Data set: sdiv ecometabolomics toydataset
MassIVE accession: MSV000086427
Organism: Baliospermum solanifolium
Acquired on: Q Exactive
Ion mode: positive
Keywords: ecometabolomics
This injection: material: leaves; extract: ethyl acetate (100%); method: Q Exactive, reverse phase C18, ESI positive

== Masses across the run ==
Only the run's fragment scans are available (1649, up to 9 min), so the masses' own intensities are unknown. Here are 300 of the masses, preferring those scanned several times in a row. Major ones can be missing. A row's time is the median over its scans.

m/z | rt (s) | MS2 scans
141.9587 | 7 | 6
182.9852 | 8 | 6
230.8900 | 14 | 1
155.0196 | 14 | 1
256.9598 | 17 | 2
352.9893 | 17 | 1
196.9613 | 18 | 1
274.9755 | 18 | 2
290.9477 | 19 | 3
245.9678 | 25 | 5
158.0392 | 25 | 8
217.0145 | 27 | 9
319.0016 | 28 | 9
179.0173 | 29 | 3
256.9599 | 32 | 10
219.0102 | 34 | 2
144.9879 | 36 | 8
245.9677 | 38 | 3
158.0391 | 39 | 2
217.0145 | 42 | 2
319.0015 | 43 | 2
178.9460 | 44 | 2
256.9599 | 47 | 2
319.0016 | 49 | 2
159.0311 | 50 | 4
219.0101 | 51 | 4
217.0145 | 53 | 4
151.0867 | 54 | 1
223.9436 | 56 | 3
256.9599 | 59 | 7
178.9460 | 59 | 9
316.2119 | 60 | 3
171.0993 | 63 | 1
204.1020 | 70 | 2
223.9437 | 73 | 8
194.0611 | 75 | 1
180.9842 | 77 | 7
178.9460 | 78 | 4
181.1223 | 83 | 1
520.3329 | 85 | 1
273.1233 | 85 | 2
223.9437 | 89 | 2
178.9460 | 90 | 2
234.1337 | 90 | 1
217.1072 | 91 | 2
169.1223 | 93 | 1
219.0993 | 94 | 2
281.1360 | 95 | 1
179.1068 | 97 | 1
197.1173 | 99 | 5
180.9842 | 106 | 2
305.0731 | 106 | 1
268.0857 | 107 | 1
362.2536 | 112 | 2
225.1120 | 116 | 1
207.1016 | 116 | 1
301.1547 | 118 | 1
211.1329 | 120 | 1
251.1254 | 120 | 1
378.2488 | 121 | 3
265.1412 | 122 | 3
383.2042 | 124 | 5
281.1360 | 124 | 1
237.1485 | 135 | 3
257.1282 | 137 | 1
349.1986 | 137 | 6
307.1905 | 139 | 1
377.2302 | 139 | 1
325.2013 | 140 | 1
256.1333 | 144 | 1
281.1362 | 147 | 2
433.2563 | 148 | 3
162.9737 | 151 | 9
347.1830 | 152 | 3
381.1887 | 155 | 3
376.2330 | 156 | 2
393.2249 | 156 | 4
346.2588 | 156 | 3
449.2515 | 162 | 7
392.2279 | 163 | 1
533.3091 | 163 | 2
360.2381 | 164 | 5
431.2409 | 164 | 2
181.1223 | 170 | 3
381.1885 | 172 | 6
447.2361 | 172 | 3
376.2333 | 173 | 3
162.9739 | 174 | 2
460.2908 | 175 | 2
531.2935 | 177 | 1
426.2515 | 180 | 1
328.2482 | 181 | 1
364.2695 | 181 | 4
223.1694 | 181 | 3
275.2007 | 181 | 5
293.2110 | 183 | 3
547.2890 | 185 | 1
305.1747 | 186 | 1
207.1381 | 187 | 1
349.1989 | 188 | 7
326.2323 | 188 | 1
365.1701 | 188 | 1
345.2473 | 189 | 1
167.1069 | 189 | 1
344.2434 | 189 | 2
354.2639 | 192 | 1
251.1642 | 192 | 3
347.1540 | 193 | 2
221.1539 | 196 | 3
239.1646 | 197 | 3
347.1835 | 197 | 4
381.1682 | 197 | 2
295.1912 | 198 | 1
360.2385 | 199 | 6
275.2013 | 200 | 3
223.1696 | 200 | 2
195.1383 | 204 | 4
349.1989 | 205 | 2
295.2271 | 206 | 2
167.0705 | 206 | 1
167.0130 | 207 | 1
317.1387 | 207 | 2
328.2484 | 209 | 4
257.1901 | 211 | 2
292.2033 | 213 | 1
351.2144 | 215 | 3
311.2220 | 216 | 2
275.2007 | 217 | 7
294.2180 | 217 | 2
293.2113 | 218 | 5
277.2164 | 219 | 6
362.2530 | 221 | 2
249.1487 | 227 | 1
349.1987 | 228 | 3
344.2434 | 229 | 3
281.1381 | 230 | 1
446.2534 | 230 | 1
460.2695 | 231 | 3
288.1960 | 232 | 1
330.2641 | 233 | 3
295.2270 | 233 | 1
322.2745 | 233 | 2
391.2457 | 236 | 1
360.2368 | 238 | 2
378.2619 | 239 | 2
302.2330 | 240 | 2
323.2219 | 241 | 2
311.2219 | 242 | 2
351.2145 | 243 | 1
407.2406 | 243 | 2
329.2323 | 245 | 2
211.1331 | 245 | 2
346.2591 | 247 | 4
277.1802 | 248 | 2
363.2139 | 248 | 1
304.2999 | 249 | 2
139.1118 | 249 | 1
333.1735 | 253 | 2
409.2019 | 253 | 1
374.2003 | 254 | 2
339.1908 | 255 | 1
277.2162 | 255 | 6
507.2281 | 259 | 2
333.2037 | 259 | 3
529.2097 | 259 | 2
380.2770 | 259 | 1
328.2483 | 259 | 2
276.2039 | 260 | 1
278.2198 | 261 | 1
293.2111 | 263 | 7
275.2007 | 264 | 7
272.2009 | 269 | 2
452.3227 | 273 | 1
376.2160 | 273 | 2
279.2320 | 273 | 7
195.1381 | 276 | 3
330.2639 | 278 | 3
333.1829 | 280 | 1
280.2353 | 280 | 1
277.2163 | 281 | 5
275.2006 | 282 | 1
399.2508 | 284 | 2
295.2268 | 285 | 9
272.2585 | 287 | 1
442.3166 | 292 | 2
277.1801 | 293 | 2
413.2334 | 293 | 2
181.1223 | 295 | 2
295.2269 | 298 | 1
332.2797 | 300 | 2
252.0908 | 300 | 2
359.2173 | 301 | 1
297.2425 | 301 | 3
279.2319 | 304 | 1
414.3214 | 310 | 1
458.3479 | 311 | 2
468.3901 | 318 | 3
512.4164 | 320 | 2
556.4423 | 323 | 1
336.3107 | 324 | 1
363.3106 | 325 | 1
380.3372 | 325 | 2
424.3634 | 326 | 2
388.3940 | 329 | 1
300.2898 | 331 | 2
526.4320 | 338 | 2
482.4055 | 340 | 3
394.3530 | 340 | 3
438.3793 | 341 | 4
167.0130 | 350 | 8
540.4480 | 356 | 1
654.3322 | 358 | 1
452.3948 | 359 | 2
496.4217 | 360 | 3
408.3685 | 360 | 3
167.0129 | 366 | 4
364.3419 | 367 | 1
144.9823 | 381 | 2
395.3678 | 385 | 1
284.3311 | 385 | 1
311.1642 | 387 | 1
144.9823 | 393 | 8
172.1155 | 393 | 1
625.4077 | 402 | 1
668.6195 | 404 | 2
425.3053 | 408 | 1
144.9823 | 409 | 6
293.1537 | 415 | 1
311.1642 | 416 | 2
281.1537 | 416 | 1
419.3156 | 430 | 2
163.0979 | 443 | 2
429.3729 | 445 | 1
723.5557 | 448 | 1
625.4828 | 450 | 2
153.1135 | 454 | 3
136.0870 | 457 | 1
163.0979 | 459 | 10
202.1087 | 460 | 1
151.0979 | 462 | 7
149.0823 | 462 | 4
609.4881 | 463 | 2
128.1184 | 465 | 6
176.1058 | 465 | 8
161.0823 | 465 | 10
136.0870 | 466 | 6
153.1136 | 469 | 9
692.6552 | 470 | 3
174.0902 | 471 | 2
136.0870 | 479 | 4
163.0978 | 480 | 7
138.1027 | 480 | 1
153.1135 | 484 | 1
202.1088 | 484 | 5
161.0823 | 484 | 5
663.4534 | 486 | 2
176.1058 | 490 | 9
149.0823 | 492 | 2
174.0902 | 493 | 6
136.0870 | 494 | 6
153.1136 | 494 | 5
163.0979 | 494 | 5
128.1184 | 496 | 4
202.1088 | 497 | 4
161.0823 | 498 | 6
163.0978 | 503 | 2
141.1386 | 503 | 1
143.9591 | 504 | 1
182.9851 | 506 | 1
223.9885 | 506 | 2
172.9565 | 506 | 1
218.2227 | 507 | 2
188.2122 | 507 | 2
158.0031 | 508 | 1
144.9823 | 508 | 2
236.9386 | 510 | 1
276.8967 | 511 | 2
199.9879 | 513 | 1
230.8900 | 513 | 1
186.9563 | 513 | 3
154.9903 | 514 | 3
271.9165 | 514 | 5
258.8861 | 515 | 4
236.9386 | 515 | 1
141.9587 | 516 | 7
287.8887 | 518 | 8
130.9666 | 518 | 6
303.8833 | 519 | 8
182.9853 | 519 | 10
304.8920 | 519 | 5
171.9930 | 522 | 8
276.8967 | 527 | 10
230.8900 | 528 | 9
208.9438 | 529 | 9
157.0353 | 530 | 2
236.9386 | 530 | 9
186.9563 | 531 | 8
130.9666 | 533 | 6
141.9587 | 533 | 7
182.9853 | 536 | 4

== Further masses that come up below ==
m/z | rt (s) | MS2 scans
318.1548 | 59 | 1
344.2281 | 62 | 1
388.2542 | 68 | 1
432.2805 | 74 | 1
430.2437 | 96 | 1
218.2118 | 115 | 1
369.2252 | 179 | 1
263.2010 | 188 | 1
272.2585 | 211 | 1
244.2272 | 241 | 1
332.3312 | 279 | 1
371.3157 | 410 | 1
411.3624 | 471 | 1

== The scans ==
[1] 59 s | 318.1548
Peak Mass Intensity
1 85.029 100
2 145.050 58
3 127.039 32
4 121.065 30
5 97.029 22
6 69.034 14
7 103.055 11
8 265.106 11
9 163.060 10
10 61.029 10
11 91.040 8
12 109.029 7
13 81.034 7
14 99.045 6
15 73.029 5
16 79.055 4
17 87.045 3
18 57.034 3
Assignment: [M+NH4]+ of C14H20O7; a weak lead is Salidroside, OCC1OC(OCCc2ccc(O)cc2)C(O)C(O)C1O or something close to it. Confidence 0.67. Class: Organooxygen compounds.
Peaks: m/z 61.029 C2H5O2+; m/z 69.034 C4H5O+; m/z 73.029 C3H5O2+; m/z 79.055 C6H7+; m/z 81.034 C5H5O+; m/z 85.029 C4H5O2+; m/z 91.040 C3H7O3+; m/z 97.029 C5H5O2+; m/z 99.045 C5H7O2+; m/z 103.055 C8H7+; m/z 109.029 C6H5O2+; m/z 121.065 C8H9O+ loss of C6H15NO6; m/z 127.039 C6H7O3+ loss of C8H17NO4; m/z 145.050 C6H9O4+ loss of C8H15NO3; m/z 163.060 C6H11O5+ loss of C8H13NO2

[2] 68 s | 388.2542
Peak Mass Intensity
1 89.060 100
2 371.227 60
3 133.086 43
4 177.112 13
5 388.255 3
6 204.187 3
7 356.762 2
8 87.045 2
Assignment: C16H34O9, seen as [M+NH4]+; assigned to Octaethylene glycol, OCCOCCOCCOCCOCCOCCOCCOCCO. Confidence 0.92. Class: Organooxygen compounds.
Structure candidates for C16H34O9 [M+NH4]+, most likely first: Octaethylene glycol, OCCOCCOCCOCCOCCOCCOCCOCCO, p=92%; not listed, p=8%
Peaks: m/z 89.060 C4H9O2+ (piece *CCOCCO); m/z 133.086 C6H13O3+ (piece *CCOCCOCCO); m/z 177.112 C8H17O4+ (piece *CCOCCOCCOCCO); m/z 388.255 C16H38NO9+ precursor

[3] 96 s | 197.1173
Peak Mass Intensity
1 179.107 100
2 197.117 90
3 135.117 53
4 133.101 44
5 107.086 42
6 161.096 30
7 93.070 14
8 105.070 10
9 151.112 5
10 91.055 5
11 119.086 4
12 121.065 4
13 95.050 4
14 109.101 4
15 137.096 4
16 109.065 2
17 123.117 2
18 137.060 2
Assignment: Level 2: Loliolide | C11H16O3 | [M+H]+ | CC1(C)CC(O)CC2(C)OC(=O)C=C12. Compound class: Organoheterocyclic compounds / Benzofurans.
Peaks: m/z 91.055 C7H7+ loss of C4H10O3; m/z 93.070 C7H9+ loss of C4H8O3; m/z 95.050 C6H7O+ loss of C5H10O2; m/z 105.070 C8H9+ loss of C3H8O3; m/z 107.086 C8H11+ loss of C3H6O3; m/z 109.065 C7H9O+ loss of C4H8O2; m/z 109.101 C8H13+ loss of C3H4O3; m/z 119.086 C9H11+ loss of C2H6O3; m/z 121.065 C8H9O+ loss of C3H8O2; m/z 123.117 C9H15+ loss of C2H2O3; m/z 133.101 C10H13+ loss of CH2O2 + H2O; m/z 135.117 C10H15+ loss of CH2O3; m/z 137.060 C8H9O2+ loss of C3H8O; m/z 137.096 C9H13O+ loss of C2H4O2; m/z 151.112 C10H15O+ loss of CH2O2; m/z 161.096 C11H13O+ loss of 2 H2O; m/z 179.107 C11H15O2+ loss of H2O; m/z 197.117 C11H17O3+ precursor

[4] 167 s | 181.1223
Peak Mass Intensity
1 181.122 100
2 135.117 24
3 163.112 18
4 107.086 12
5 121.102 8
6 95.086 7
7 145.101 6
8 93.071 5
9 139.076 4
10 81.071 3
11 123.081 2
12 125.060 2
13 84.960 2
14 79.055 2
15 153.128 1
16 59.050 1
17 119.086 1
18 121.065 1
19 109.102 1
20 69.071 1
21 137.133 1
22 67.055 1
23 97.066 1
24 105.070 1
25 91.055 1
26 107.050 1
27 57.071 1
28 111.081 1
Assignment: Putatively Dihydroactinidiolide (C11H16O2, [M+H]+): CC1(C)CCCC2(C)OC(=O)C=C12. Compound class: Benzofurans.
Peaks: m/z 57.071 C4H9+ loss of C7H8O2; m/z 59.050 C3H7O+ loss of C8H10O; m/z 67.055 C5H7+ loss of C6H10O2; m/z 69.071 C5H9+ loss of C6H8O2; m/z 79.055 C6H7+ loss of C5H10O2; m/z 81.071 C6H9+ loss of C5H8O2; m/z 91.055 C7H7+ loss of C4H10O2; m/z 93.071 C7H9+ loss of C4H8O2; m/z 95.086 C7H11+ loss of C4H6O2; m/z 97.066 C6H9O+ loss of C5H8O; m/z 105.070 C8H9+ loss of C3H8O2; m/z 107.050 C7H7O+ loss of C4H10O; m/z 107.086 C8H11+ loss of C3H6O2; m/z 109.102 C8H13+ loss of C3H4O2; m/z 119.086 C9H11+ loss of C2H6O2; m/z 121.065 C8H9O+ loss of C3H8O; m/z 121.102 C9H13+ loss of C2H4O2; m/z 123.081 C8H11O+ loss of C3H6O; m/z 125.060 C7H9O2+ loss of C4H8; m/z 135.117 C10H15+ loss of CH2O2; m/z 137.133 C10H17+ loss of CO2; m/z 139.076 C8H11O2+ loss of C3H6; m/z 145.101 C11H13+ loss of 2 H2O; m/z 153.128 C10H17O+ loss of CO; m/z 163.112 C11H15O+ loss of H2O; m/z 181.122 C11H17O2+ precursor

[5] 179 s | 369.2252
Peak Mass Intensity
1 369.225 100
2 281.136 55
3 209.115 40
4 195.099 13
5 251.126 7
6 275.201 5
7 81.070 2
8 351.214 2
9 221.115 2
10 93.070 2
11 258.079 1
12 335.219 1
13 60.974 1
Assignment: Tentatively the lipid FA 18:1;O4 (C18H34O6, [M+Na]+). Confidence 0.62.
Peaks: m/z 81.070 C6H9+; m/z 195.099 C9H16NaO3+ loss of C9H18O3; m/z 209.115 C10H18NaO3+ loss of C8H16O3; m/z 251.126 C12H20NaO4+ loss of C6H14O2; m/z 275.201 C18H27O2+; m/z 281.136 C13H22NaO5+ loss of C5H12O; m/z 369.225 C18H34NaO6+ precursor

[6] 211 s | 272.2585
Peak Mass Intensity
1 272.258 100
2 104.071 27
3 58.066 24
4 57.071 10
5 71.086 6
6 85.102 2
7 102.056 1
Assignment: Likely 2-(Dodecyldimethylammonio)acetate, CCCCCCCCCCCC[N+](C)(C)CC(=O)[O-] or a close isomer (C16H33NO2, [M+H]+). Confidence 0.82. Class: Carboxylic acids and derivatives.
Peaks: m/z 57.071 C4H9+; m/z 58.066 C3H8N+; m/z 71.086 C5H11+; m/z 85.102 C6H13+ loss of C10H21NO2; m/z 104.071 C4H10NO2+ loss of C12H24; m/z 272.258 C16H34NO2+ precursor

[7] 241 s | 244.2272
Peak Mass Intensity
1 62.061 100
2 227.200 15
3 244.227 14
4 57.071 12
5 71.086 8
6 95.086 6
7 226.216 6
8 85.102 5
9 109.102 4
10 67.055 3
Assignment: N-lauroylethanolamine, CCCCCCCCCCCC(=O)NCCO or a close isomer (C14H29NO2, [M+H]+). Confidence 0.93. Class: Organonitrogen compounds.
Peaks: m/z 57.071 C4H9+ loss of C10H21NO2; m/z 62.061 C2H8NO+ loss of C12H22O; m/z 71.086 C5H11+ loss of C9H19NO2; m/z 85.102 C6H13+ loss of C8H17NO2; m/z 95.086 C7H11+; m/z 226.216 C14H28NO+ loss of H2O; m/z 227.200 C14H27O2+ loss of NH3; m/z 244.227 C14H30NO2+ precursor

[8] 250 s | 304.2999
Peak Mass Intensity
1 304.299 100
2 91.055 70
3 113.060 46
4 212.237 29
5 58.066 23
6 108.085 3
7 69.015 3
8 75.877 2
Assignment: Benzododecinium, CCCCCCCCCCCC[N+](C)(C)Cc1ccccc1 or a close isomer (C21H38N, [M]+). Confidence 0.97. Class: Benzene and substituted derivatives.
Peaks: m/z 58.066 C3H8N+; m/z 91.055 C7H7+; m/z 304.299 C21H38N+ precursor

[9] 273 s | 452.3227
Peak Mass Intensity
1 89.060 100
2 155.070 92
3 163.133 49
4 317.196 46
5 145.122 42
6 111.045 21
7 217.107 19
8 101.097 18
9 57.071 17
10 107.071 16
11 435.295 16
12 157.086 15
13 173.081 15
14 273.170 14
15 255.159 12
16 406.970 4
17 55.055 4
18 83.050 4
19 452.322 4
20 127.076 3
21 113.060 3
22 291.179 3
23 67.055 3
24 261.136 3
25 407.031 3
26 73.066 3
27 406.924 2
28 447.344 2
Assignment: Likely Bis[2-(2-butoxyethoxy)ethyl] hexandioate, CCCCOCCOCCOC(=O)CCCCC(=O)OCCOCCOCCCC (C22H42O8, [M+NH4]+). Confidence 0.71.
Structure candidates for C22H42O8 [M+NH4]+, most likely first: Bis[2-(2-butoxyethoxy)ethyl] hexandioate, CCCCOCCOCCOC(=O)CCCCC(=O)OCCOCCOCCCC, p=71%; bis[2-(2-butoxyethoxy)ethyl] 2-propylpropanedioate, CCCCOCCOCCOC(=O)C(CCC)C(=O)OCCOCCOCCCC, p=3%; not listed, p=26%
Peaks: m/z 55.055 C4H7+; m/z 57.071 C4H9+ (piece *CCCC); m/z 89.060 C4H9O2+; m/z 101.097 C6H13O+ (piece *CCOCCCC); m/z 107.071 C4H11O3+; m/z 111.045 C6H7O2+; m/z 145.122 C8H17O2+ (piece *CCOCCOCCCC); m/z 155.070 C8H11O3+; m/z 157.086 C8H13O3+; m/z 163.133 C8H19O3+ (piece *OCCOCCOCCCC); m/z 173.081 C8H13O4+; m/z 452.322 C22H46NO8+ precursor

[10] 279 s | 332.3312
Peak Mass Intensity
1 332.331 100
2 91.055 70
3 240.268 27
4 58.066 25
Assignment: Benzyl-dimethyl-tetradecylammonium, CCCCCCCCCCCCCC[N+](C)(C)Cc1ccccc1 or a close isomer (C23H42N, [M]+). Confidence 0.97. Class: Benzene and substituted derivatives.
Peaks: m/z 58.066 C3H8N+; m/z 91.055 C7H7+; m/z 240.268 C16H34N+ loss of C7H8; m/z 332.331 C23H42N+ precursor

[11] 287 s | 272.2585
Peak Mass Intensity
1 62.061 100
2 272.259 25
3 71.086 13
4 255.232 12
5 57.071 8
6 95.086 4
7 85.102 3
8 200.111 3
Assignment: Likely Myristoyl Ethanolamide, CCCCCCCCCCCCCC(=O)NCCO or a close isomer (C16H33NO2, [M+H]+). Confidence 0.76. Class: Organonitrogen compounds.
Peaks: m/z 57.071 C4H9+; m/z 62.061 C2H8NO+; m/z 71.086 C5H11+; m/z 255.232 C16H31O2+ loss of NH3; m/z 272.259 C16H34NO2+ precursor

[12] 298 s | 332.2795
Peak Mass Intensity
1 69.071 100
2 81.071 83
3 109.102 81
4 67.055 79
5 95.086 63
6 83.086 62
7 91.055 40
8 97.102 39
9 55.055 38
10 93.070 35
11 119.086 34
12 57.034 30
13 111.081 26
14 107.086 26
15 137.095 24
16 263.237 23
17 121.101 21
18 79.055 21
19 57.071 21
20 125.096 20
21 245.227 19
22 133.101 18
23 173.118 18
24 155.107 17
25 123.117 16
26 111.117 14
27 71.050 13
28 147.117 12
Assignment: Tentatively the lipid FA 18:1;O2 (C18H34O4, [M+NH4]+). Confidence 0.52.
Peaks: m/z 55.055 C4H7+; m/z 57.034 C3H5O+; m/z 57.071 C4H9+; m/z 67.055 C5H7+; m/z 69.071 C5H9+; m/z 71.050 C4H7O+; m/z 79.055 C6H7+; m/z 81.071 C6H9+; m/z 83.086 C6H11+; m/z 91.055 C7H7+; m/z 93.070 C7H9+; m/z 95.086 C7H11+; m/z 97.102 C7H13+; m/z 107.086 C8H11+; m/z 109.102 C8H13+; m/z 111.081 C7H11O+; m/z 111.117 C8H15+; m/z 119.086 C9H11+; m/z 121.101 C9H13+; m/z 123.117 C9H15+; m/z 125.096 C8H13O+; m/z 133.101 C10H13+; m/z 147.117 C11H15+; m/z 155.107 C9H15O2+; m/z 173.118 C9H17O3+ loss of C9H21NO

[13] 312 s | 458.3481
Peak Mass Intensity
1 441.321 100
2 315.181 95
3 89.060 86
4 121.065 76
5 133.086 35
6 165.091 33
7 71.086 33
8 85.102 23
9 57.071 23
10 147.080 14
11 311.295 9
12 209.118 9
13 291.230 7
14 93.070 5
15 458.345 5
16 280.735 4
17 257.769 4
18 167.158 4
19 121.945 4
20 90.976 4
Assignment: [M+NH4]+ of C25H44O6; a weak lead is CCCCCCC(C)(C)c1ccc(OCCOCCOCCOCCOCCO)cc1 or something close to it. Confidence 0.52. Class: Benzene and substituted derivatives.
Structure candidates for C25H44O6 [M+NH4]+, most likely first: CCCCCCC(C)(C)c1ccc(OCCOCCOCCOCCOCCO)cc1, p=40%; CCCCCCCCCc1ccc(OCCOCCOCCOCCOCCO)cc1, p=12%; CCC(C)CCC(CC)c1ccc(OCCOCCOCCOCCOCCO)cc1, p=3%; not listed, p=45%
Peaks: m/z 57.071 C4H9+; m/z 71.086 C5H11+; m/z 85.102 C6H13+; m/z 93.070 C7H9+; m/z 121.065 C8H9O+; m/z 147.080 C10H11O+; m/z 165.091 C10H13O2+; m/z 209.118 C12H17O3+; m/z 311.295 C20H39O2+ loss of C5H9NO4; m/z 315.181 C16H27O6+ loss of C9H21N; m/z 441.321 C25H45O6+ loss of NH3; m/z 458.345 C25H48NO6+ precursor

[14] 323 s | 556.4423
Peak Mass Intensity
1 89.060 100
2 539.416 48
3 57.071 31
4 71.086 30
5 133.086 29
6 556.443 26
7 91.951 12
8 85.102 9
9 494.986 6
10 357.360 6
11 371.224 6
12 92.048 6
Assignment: Likely Octaethylene glycol monododecyl ether, CCCCCCCCCCCCOCCOCCOCCOCCOCCOCCOCCOCCO or a close isomer (C28H58O9, [M+NH4]+). Confidence 0.71. Class: Organooxygen compounds.
Peaks: m/z 57.071 C4H9+; m/z 71.086 C5H11+; m/z 85.102 C6H13+; m/z 89.060 C4H9O2+; m/z 133.086 C6H13O3+; m/z 539.416 C28H59O9+ loss of NH3; m/z 556.443 C28H62NO9+ precursor

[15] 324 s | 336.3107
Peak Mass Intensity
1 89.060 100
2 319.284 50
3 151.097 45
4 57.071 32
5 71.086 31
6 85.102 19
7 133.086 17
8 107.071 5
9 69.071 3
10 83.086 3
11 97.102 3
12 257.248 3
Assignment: Likely Triethylene Glycol Monododecyl Ether, CCCCCCCCCCCCOCCOCCOCCO or a close isomer (C18H38O4, [M+NH4]+). Confidence 0.79. Class: Organooxygen compounds.
Peaks: m/z 57.071 C4H9+; m/z 71.086 C5H11+; m/z 85.102 C6H13+; m/z 107.071 C4H11O3+; m/z 151.097 C6H15O4+ loss of C12H27N

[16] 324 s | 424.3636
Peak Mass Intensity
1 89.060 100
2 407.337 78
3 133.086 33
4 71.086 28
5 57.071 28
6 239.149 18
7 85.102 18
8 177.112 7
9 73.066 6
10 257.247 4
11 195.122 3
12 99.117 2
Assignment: Likely Laureth-5, CCCCCCCCCCCCOCCOCCOCCOCCOCCO or a close isomer (C22H46O6, [M+NH4]+). Confidence 0.75. Class: Organooxygen compounds.
Peaks: m/z 57.071 C4H9+; m/z 71.086 C5H11+; m/z 73.066 C4H9O+; m/z 85.102 C6H13+; m/z 239.149 C10H23O6+ loss of C12H27N; m/z 407.337 C22H47O6+ loss of NH3

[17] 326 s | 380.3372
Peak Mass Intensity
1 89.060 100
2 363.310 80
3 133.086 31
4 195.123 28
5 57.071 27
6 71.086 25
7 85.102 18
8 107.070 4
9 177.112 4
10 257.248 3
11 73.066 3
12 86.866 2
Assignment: Likely 3,6,9,12-Tetraoxatetracosan-1-ol, CCCCCCCCCCCCOCCOCCOCCOCCO or a close isomer (C20H42O5, [M+NH4]+). Confidence 0.78. Class: Organooxygen compounds.
Peaks: m/z 57.071 C4H9+; m/z 71.086 C5H11+; m/z 85.102 C6H13+; m/z 195.123 C8H19O5+ loss of C12H27N

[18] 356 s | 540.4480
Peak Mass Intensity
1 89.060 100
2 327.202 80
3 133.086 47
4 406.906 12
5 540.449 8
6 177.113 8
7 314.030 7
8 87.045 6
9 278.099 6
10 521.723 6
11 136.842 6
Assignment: [M+NH4]+ of C28H58O8; a weak lead is CCCCCCCCCCCCCCOCCOCCOCCOCCOCCOCCOCCO or something close to it. Confidence 0.60. Class: Organooxygen compounds.
Peaks: m/z 87.045 C4H7O2+; m/z 327.202 C14H31O8+; m/z 540.449 C28H62NO8+ precursor

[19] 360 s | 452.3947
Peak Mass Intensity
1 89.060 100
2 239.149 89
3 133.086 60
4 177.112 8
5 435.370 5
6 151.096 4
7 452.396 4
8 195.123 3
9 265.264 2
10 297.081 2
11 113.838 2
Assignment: Likely CCCCCCCCCCCCCCOCCOCCOCCOCCOCCO or a close isomer (C24H50O6, [M+NH4]+). Confidence 0.75. Class: Organooxygen compounds.
Peaks: m/z 151.096 C6H15O4+; m/z 239.149 C10H23O6+; m/z 435.370 C24H51O6+ loss of NH3; m/z 452.396 C24H54NO6+ precursor

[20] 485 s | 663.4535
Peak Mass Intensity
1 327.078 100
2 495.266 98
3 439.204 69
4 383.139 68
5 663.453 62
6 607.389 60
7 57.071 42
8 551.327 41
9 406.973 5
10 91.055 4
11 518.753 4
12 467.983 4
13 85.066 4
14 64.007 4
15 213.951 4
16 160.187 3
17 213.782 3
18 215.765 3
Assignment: Likely Tris(2,4-di-tert-butylphenyl)phosphate, CC(C)(C)c1ccc(OP(=O)(Oc2ccc(C(C)(C)C)cc2C(C)(C)C)Oc2ccc(C(C)(C)C)cc2C(C)(C)C)c(C(C)(C)C)c1 (C42H63O4P, [M+H]+). A better scan would help confirm this. Confidence 0.74.
Structure candidates for C42H63O4P [M+H]+, most likely first: Tris(2,4-di-tert-butylphenyl)phosphate, CC(C)(C)c1ccc(OP(=O)(Oc2ccc(C(C)(C)C)cc2C(C)(C)C)Oc2ccc(C(C)(C)C)cc2C(C)(C)C)c(C(C)(C)C)c1, p=74%; tris(3,5-ditert-butylphenyl) phosphate, CC(C)(C)c1cc(OP(=O)(Oc2cc(C(C)(C)C)cc(C(C)(C)C)c2)Oc2cc(C(C)(C)C)cc(C(C)(C)C)c2)cc(C(C)(C)C)c1, p=4%; not listed, p=22%
Peaks: m/z 57.071 C4H9+ (piece *C(C)(C)C); m/z 91.055 C7H7+; m/z 327.078 C18H16O4P+; m/z 439.204 C26H32O4P+; m/z 495.266 C30H40O4P+ loss of C12H24; m/z 663.453 C42H64O4P+ precursor

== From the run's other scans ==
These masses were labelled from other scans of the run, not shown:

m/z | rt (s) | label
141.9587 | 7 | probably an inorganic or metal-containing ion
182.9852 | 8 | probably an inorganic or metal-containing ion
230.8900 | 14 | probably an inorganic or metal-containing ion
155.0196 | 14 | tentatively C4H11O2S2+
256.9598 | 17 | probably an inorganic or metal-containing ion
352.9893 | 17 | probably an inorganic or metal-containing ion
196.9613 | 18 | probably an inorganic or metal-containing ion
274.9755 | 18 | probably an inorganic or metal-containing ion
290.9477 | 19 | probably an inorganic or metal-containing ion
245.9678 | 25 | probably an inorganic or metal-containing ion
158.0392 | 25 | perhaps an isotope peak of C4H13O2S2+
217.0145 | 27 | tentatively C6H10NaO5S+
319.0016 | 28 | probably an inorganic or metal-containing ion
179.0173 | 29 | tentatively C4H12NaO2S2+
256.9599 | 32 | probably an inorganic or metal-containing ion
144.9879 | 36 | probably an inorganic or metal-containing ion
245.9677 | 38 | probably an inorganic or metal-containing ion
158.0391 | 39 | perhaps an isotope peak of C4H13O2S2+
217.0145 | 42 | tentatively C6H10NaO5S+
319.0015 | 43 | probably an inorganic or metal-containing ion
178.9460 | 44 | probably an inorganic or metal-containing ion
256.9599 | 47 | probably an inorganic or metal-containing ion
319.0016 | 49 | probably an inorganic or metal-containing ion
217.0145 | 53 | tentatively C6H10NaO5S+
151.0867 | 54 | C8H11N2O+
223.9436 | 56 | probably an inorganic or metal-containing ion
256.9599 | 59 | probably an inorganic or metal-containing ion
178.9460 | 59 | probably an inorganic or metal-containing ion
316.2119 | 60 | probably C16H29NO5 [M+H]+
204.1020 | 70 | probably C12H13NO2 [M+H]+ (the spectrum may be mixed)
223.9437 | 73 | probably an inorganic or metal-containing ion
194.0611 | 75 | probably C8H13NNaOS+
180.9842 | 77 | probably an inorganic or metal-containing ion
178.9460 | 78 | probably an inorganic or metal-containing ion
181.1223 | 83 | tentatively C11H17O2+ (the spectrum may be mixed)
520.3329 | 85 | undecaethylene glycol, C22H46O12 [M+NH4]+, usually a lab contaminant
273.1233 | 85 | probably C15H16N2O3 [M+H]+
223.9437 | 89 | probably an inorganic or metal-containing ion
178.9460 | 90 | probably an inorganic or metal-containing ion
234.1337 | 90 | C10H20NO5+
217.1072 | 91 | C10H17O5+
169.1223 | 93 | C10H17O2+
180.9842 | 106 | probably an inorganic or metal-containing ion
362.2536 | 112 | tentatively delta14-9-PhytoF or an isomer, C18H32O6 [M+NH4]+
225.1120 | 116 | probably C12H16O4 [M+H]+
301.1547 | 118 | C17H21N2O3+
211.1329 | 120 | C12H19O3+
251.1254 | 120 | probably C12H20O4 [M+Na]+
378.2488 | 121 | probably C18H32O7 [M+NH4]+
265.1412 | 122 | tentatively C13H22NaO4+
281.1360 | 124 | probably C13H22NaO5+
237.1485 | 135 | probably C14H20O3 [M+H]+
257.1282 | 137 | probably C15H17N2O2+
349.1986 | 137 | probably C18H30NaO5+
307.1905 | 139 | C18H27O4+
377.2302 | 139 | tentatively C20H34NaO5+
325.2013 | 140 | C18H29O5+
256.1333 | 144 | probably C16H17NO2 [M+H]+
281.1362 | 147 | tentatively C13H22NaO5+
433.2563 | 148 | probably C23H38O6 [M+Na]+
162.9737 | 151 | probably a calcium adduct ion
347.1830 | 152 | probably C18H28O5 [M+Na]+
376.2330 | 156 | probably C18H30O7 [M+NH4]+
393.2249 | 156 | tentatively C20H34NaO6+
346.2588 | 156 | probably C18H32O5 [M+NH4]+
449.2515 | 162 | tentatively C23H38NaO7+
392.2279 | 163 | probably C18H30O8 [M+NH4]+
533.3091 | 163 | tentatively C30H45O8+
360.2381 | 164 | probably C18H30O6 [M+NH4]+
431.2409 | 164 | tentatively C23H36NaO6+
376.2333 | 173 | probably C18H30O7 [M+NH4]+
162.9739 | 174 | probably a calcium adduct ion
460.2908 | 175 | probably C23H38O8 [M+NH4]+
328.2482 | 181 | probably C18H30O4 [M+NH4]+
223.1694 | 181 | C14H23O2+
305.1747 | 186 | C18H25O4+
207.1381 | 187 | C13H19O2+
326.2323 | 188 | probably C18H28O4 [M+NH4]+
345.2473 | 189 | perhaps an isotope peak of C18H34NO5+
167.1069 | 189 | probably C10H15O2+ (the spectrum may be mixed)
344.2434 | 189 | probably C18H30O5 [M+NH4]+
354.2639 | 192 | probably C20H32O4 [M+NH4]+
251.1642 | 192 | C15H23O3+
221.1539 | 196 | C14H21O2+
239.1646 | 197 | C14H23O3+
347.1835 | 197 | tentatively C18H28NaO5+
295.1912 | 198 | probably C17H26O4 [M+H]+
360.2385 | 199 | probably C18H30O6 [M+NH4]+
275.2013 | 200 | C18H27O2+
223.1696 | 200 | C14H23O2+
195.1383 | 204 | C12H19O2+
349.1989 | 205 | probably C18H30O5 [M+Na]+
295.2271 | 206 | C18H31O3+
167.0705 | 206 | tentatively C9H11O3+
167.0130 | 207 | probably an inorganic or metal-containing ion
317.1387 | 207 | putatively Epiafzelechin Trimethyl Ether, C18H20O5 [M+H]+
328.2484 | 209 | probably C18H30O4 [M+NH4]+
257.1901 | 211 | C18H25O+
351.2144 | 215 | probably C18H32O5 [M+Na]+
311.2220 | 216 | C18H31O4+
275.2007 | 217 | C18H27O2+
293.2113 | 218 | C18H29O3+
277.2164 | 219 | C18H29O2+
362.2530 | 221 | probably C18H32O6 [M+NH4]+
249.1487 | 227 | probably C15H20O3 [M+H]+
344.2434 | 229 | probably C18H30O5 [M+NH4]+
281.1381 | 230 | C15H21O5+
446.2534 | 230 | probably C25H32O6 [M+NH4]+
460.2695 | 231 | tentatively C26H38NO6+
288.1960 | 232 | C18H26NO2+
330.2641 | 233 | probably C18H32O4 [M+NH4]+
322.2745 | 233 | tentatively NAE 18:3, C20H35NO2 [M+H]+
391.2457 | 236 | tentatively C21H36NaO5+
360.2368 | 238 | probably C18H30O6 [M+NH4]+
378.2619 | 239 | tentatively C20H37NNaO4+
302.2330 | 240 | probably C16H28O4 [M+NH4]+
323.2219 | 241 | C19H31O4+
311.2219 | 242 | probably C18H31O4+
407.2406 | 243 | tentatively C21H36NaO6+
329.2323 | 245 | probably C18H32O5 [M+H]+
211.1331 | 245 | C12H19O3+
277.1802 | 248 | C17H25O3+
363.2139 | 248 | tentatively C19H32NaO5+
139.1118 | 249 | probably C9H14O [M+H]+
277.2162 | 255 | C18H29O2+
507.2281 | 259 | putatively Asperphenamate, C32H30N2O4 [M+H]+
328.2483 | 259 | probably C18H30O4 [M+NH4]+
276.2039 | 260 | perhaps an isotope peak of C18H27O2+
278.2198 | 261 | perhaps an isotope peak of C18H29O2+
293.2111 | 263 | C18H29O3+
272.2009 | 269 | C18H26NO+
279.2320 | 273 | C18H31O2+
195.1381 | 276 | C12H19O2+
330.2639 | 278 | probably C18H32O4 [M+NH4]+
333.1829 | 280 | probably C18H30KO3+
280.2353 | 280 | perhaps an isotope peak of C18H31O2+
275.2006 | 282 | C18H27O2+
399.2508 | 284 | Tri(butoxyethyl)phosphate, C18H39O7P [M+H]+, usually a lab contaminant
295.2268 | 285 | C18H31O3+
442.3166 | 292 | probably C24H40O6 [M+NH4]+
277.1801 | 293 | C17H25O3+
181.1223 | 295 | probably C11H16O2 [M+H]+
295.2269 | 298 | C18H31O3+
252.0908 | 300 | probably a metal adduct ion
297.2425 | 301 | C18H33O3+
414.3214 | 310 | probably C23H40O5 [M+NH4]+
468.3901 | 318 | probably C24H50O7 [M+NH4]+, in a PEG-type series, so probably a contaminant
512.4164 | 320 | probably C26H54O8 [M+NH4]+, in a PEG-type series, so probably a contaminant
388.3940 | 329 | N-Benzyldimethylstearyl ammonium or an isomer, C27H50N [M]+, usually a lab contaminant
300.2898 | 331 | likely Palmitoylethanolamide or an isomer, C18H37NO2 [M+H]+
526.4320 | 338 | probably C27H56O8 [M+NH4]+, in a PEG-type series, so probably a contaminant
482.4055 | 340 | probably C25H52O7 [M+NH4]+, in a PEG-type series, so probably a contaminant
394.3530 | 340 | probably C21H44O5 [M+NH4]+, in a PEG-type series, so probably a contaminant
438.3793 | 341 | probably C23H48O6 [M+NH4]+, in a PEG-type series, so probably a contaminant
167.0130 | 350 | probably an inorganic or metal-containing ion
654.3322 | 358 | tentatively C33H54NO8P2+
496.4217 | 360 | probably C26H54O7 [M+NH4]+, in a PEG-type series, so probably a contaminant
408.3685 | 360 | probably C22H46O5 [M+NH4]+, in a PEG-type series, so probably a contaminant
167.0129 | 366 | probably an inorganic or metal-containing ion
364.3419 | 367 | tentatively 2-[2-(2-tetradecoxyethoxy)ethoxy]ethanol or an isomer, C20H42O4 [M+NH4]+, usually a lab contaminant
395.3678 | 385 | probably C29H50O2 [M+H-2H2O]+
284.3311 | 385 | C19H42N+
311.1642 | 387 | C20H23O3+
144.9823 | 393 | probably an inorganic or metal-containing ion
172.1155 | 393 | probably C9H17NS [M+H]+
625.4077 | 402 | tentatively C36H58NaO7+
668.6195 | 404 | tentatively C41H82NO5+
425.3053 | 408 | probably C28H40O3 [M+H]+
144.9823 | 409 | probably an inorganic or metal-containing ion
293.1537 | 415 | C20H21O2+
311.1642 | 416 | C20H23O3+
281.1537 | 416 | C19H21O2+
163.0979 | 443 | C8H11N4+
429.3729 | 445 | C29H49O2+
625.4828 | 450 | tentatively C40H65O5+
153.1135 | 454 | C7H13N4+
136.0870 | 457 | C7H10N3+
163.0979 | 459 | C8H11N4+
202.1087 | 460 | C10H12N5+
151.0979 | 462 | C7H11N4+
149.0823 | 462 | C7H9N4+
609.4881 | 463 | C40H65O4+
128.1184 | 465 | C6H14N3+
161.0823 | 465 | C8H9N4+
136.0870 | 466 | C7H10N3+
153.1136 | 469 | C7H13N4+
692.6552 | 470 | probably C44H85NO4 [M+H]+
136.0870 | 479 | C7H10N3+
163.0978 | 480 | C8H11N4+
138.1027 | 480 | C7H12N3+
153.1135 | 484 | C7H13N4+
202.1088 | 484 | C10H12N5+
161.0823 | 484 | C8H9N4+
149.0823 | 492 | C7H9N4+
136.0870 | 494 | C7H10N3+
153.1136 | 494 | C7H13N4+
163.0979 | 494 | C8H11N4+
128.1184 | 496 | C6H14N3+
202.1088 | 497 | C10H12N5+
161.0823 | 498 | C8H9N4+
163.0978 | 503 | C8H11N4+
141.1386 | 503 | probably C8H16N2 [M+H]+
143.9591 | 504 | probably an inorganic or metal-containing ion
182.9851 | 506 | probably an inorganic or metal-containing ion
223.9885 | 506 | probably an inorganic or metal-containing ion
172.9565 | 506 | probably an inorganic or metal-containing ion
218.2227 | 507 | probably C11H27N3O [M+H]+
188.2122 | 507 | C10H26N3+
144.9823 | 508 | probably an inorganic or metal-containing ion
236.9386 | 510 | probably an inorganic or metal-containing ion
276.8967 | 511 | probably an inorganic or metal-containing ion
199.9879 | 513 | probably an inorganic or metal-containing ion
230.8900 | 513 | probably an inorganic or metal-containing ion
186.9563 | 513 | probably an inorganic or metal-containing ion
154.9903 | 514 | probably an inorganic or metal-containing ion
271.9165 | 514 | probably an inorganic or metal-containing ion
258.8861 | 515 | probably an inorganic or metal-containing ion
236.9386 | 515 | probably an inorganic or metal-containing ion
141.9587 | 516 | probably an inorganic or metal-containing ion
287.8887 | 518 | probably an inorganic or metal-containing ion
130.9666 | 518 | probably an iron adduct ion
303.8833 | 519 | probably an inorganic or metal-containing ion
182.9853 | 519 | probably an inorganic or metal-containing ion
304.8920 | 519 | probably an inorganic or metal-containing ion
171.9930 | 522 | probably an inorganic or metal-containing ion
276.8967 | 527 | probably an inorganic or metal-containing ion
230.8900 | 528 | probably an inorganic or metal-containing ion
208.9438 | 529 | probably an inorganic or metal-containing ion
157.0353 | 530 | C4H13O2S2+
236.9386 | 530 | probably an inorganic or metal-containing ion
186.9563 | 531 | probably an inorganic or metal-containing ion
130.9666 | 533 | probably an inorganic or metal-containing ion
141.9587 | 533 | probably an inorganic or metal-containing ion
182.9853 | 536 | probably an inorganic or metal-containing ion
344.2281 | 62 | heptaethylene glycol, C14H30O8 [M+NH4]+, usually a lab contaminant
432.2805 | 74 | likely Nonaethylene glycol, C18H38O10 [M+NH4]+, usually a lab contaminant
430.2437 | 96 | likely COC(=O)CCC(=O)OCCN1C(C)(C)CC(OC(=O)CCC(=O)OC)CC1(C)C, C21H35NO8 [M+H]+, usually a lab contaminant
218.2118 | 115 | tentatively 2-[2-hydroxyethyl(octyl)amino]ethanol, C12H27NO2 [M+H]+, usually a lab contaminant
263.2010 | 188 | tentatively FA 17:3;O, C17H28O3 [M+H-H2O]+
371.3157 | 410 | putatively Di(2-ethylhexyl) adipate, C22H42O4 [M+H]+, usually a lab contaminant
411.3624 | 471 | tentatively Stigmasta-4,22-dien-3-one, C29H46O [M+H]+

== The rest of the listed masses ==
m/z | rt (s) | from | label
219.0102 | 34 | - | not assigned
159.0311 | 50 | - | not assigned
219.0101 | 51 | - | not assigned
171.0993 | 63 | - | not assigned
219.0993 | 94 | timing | probably [M+Na]+ of the molecule that gives 197.1173 (putatively Loliolide)
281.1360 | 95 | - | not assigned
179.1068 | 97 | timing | probably [M+H-H2O]+ of the molecule that gives 197.1173 (putatively Loliolide)
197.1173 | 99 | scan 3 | putatively Loliolide, C11H16O3 [M+H]+
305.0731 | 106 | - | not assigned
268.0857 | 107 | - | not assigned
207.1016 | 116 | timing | probably [M+H-H2O]+ of the molecule that gives 225.1120 (C12H16O4)
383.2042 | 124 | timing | probably [M+Na]+ of the molecule that gives 378.2488 (C18H32O7)
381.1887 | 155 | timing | probably [M+Na]+ of the molecule that gives 376.2330 (C18H30O7)
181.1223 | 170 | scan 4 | putatively Dihydroactinidiolide, C11H16O2 [M+H]+
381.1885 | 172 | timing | probably [M+Na]+ of the molecule that gives 376.2333 (C18H30O7)
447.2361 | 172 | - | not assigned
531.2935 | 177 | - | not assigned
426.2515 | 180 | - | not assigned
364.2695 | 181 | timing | probably [M+NH4]+ of the molecule that gives 369.2252 (tentatively FA 18:1;O4)
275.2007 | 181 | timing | probably [M+H-2H2O]+ of the molecule that gives 328.2482 (C18H30O4)
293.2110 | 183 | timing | probably [M+H-H2O]+ of the molecule that gives 328.2482 (C18H30O4)
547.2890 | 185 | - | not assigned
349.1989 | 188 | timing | probably [M+Na]+ of the molecule that gives 344.2434 (C18H30O5)
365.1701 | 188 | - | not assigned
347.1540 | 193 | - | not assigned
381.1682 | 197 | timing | probably [M+K]+ of the molecule that gives 360.2385 (C18H30O6)
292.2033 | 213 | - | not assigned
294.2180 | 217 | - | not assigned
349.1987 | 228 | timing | probably [M+Na]+ of the molecule that gives 344.2434 (C18H30O5)
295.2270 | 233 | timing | probably [M+H-H2O]+ of the molecule that gives 330.2641 (C18H32O4)
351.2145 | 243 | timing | probably [M+Na]+ of the molecule that gives 329.2323 (C18H32O5)
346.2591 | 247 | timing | probably [M+NH4]+ of the molecule that gives 329.2323 (C18H32O5)
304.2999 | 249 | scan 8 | Benzododecinium or an isomer, C21H38N [M]+, usually a lab contaminant
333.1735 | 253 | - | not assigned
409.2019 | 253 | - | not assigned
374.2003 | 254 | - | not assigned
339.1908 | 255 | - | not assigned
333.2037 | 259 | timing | probably [M+Na]+ of the molecule that gives 328.2483 (C18H30O4)
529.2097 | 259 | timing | probably [M+Na]+ of the molecule that gives 507.2281 (putatively Asperphenamate)
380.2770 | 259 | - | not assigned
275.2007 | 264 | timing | probably [M+H-2H2O]+ of the molecule that gives 328.2483 (C18H30O4)
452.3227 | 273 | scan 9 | likely Bis[2-(2-butoxyethoxy)ethyl] hexandioate, C22H42O8 [M+NH4]+, usually a lab contaminant
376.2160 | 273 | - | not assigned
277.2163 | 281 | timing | probably [M+H-2H2O]+ of the molecule that gives 330.2639 (C18H32O4)
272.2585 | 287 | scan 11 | likely Myristoyl Ethanolamide or an isomer, C16H33NO2 [M+H]+
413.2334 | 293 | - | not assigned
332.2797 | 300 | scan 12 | tentatively FA 18:1;O2, C18H34O4 [M+NH4]+
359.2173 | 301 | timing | probably [M+2Na-H]+ of the molecule that gives 332.2797 (tentatively FA 18:1;O2)
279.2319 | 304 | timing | probably [M+H-2H2O]+ of the molecule that gives 332.2797 (tentatively FA 18:1;O2)
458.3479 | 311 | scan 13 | tentatively CCCCCCC(C)(C)c1ccc(OCCOCCOCCOCCOCCO)cc1 or an isomer, C25H44O6 [M+NH4]+, usually a lab contaminant
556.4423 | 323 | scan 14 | likely Octaethylene glycol monododecyl ether or an isomer, C28H58O9 [M+NH4]+, usually a lab contaminant
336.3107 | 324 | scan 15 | likely Triethylene Glycol Monododecyl Ether or an isomer, C18H38O4 [M+NH4]+, usually a lab contaminant
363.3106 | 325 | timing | probably [M+H]+ of the molecule that gives 380.3372 (likely 3,6,9,12-Tetraoxatetracosan-1-ol or an isomer), usually a lab contaminant
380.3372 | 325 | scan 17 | likely 3,6,9,12-Tetraoxatetracosan-1-ol or an isomer, C20H42O5 [M+NH4]+, usually a lab contaminant
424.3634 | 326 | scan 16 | likely Laureth-5 or an isomer, C22H46O6 [M+NH4]+, usually a lab contaminant
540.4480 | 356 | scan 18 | tentatively CCCCCCCCCCCCCCOCCOCCOCCOCCOCCOCCOCCO or an isomer, C28H58O8 [M+NH4]+, usually a lab contaminant
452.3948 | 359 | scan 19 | likely CCCCCCCCCCCCCCOCCOCCOCCOCCOCCO or an isomer, C24H50O6 [M+NH4]+, usually a lab contaminant
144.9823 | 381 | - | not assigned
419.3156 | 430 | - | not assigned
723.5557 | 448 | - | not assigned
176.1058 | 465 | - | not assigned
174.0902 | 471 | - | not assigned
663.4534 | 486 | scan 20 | likely Tris(2,4-di-tert-butylphenyl)phosphate, C42H63O4P [M+H]+, usually a lab contaminant
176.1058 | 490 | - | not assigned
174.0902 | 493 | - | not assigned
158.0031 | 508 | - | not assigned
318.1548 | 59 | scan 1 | tentatively Salidroside or an isomer, C14H20O7 [M+NH4]+
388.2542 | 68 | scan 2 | Octaethylene glycol, C16H34O9 [M+NH4]+, usually a lab contaminant
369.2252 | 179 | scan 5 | tentatively FA 18:1;O4, C18H34O6 [M+Na]+
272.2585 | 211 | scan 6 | likely 2-(Dodecyldimethylammonio)acetate or an isomer, C16H33NO2 [M+H]+, usually a lab contaminant
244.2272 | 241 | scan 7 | N-lauroylethanolamine or an isomer, C14H29NO2 [M+H]+
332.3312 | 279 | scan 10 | Benzyl-dimethyl-tetradecylammonium or an isomer, C23H42N [M]+, usually a lab contaminant

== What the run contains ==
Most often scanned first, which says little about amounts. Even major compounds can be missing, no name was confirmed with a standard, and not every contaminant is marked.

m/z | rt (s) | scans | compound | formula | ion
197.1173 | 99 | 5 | putatively Loliolide | C11H16O3 | [M+H]+
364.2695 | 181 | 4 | tentatively FA 18:1;O4 | C18H34O6 | probably [M+NH4]+
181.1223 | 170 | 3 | putatively Dihydroactinidiolide | C11H16O2 | [M+H]+
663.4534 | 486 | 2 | likely Tris(2,4-di-tert-butylphenyl)phosphate, usually a lab contaminant | C42H63O4P | [M+H]+
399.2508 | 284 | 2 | Tri(butoxyethyl)phosphate, usually a lab contaminant | C18H39O7P | [M+H]+
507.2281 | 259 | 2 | putatively Asperphenamate | C32H30N2O4 | [M+H]+
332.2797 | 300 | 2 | tentatively FA 18:1;O2 | C18H34O4 | [M+NH4]+
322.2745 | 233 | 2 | tentatively NAE 18:3 | C20H35NO2 | [M+H]+
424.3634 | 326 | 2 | likely Laureth-5 or an isomer, usually a lab contaminant | C22H46O6 | [M+NH4]+
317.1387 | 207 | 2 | putatively Epiafzelechin Trimethyl Ether | C18H20O5 | [M+H]+
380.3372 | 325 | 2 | likely 3,6,9,12-Tetraoxatetracosan-1-ol or an isomer, usually a lab contaminant | C20H42O5 | [M+NH4]+
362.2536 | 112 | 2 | tentatively delta14-9-PhytoF or an isomer | C18H32O6 | [M+NH4]+
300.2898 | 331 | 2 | likely Palmitoylethanolamide or an isomer | C18H37NO2 | [M+H]+
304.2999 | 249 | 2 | Benzododecinium or an isomer, usually a lab contaminant | C21H38N | [M]+
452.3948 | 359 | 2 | likely CCCCCCCCCCCCCCOCCOCCOCCOCCOCCO or an isomer, usually a lab contaminant | C24H50O6 | [M+NH4]+
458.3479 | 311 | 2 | tentatively CCCCCCC(C)(C)c1ccc(OCCOCCOCCOCCOCCO)cc1 or an isomer, usually a lab contaminant | C25H44O6 | [M+NH4]+
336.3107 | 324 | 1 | likely Triethylene Glycol Monododecyl Ether or an isomer, usually a lab contaminant | C18H38O4 | [M+NH4]+
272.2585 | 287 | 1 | likely Myristoyl Ethanolamide or an isomer | C16H33NO2 | [M+H]+
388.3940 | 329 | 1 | N-Benzyldimethylstearyl ammonium or an isomer, usually a lab contaminant | C27H50N | [M]+
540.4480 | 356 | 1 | tentatively CCCCCCCCCCCCCCOCCOCCOCCOCCOCCOCCOCCO or an isomer, usually a lab contaminant | C28H58O8 | [M+NH4]+
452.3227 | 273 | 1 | likely Bis[2-(2-butoxyethoxy)ethyl] hexandioate, usually a lab contaminant | C22H42O8 | [M+NH4]+
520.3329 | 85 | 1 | undecaethylene glycol, usually a lab contaminant | C22H46O12 | [M+NH4]+
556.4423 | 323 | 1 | likely Octaethylene glycol monododecyl ether or an isomer, usually a lab contaminant | C28H58O9 | [M+NH4]+
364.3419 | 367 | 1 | tentatively 2-[2-(2-tetradecoxyethoxy)ethoxy]ethanol or an isomer, usually a lab contaminant | C20H42O4 | [M+NH4]+
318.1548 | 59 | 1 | tentatively Salidroside or an isomer | C14H20O7 | [M+NH4]+
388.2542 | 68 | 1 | Octaethylene glycol, usually a lab contaminant | C16H34O9 | [M+NH4]+
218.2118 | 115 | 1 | tentatively 2-[2-hydroxyethyl(octyl)amino]ethanol, usually a lab contaminant | C12H27NO2 | [M+H]+
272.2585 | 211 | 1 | likely 2-(Dodecyldimethylammonio)acetate or an isomer, usually a lab contaminant | C16H33NO2 | [M+H]+
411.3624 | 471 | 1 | tentatively Stigmasta-4,22-dien-3-one | C29H46O | [M+H]+
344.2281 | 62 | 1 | heptaethylene glycol, usually a lab contaminant | C14H30O8 | [M+NH4]+
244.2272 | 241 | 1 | N-lauroylethanolamine or an isomer | C14H29NO2 | [M+H]+
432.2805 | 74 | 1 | likely Nonaethylene glycol, usually a lab contaminant | C18H38O10 | [M+NH4]+
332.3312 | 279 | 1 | Benzyl-dimethyl-tetradecylammonium or an isomer, usually a lab contaminant | C23H42N | [M]+
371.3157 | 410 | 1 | putatively Di(2-ethylhexyl) adipate, usually a lab contaminant | C22H42O4 | [M+H]+
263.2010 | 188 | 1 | tentatively FA 17:3;O | C17H28O3 | [M+H-H2O]+
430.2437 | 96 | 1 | likely COC(=O)CCC(=O)OCCN1C(C)(C)CC(OC(=O)CCC(=O)OC)CC1(C)C, usually a lab contaminant | C21H35NO8 | [M+H]+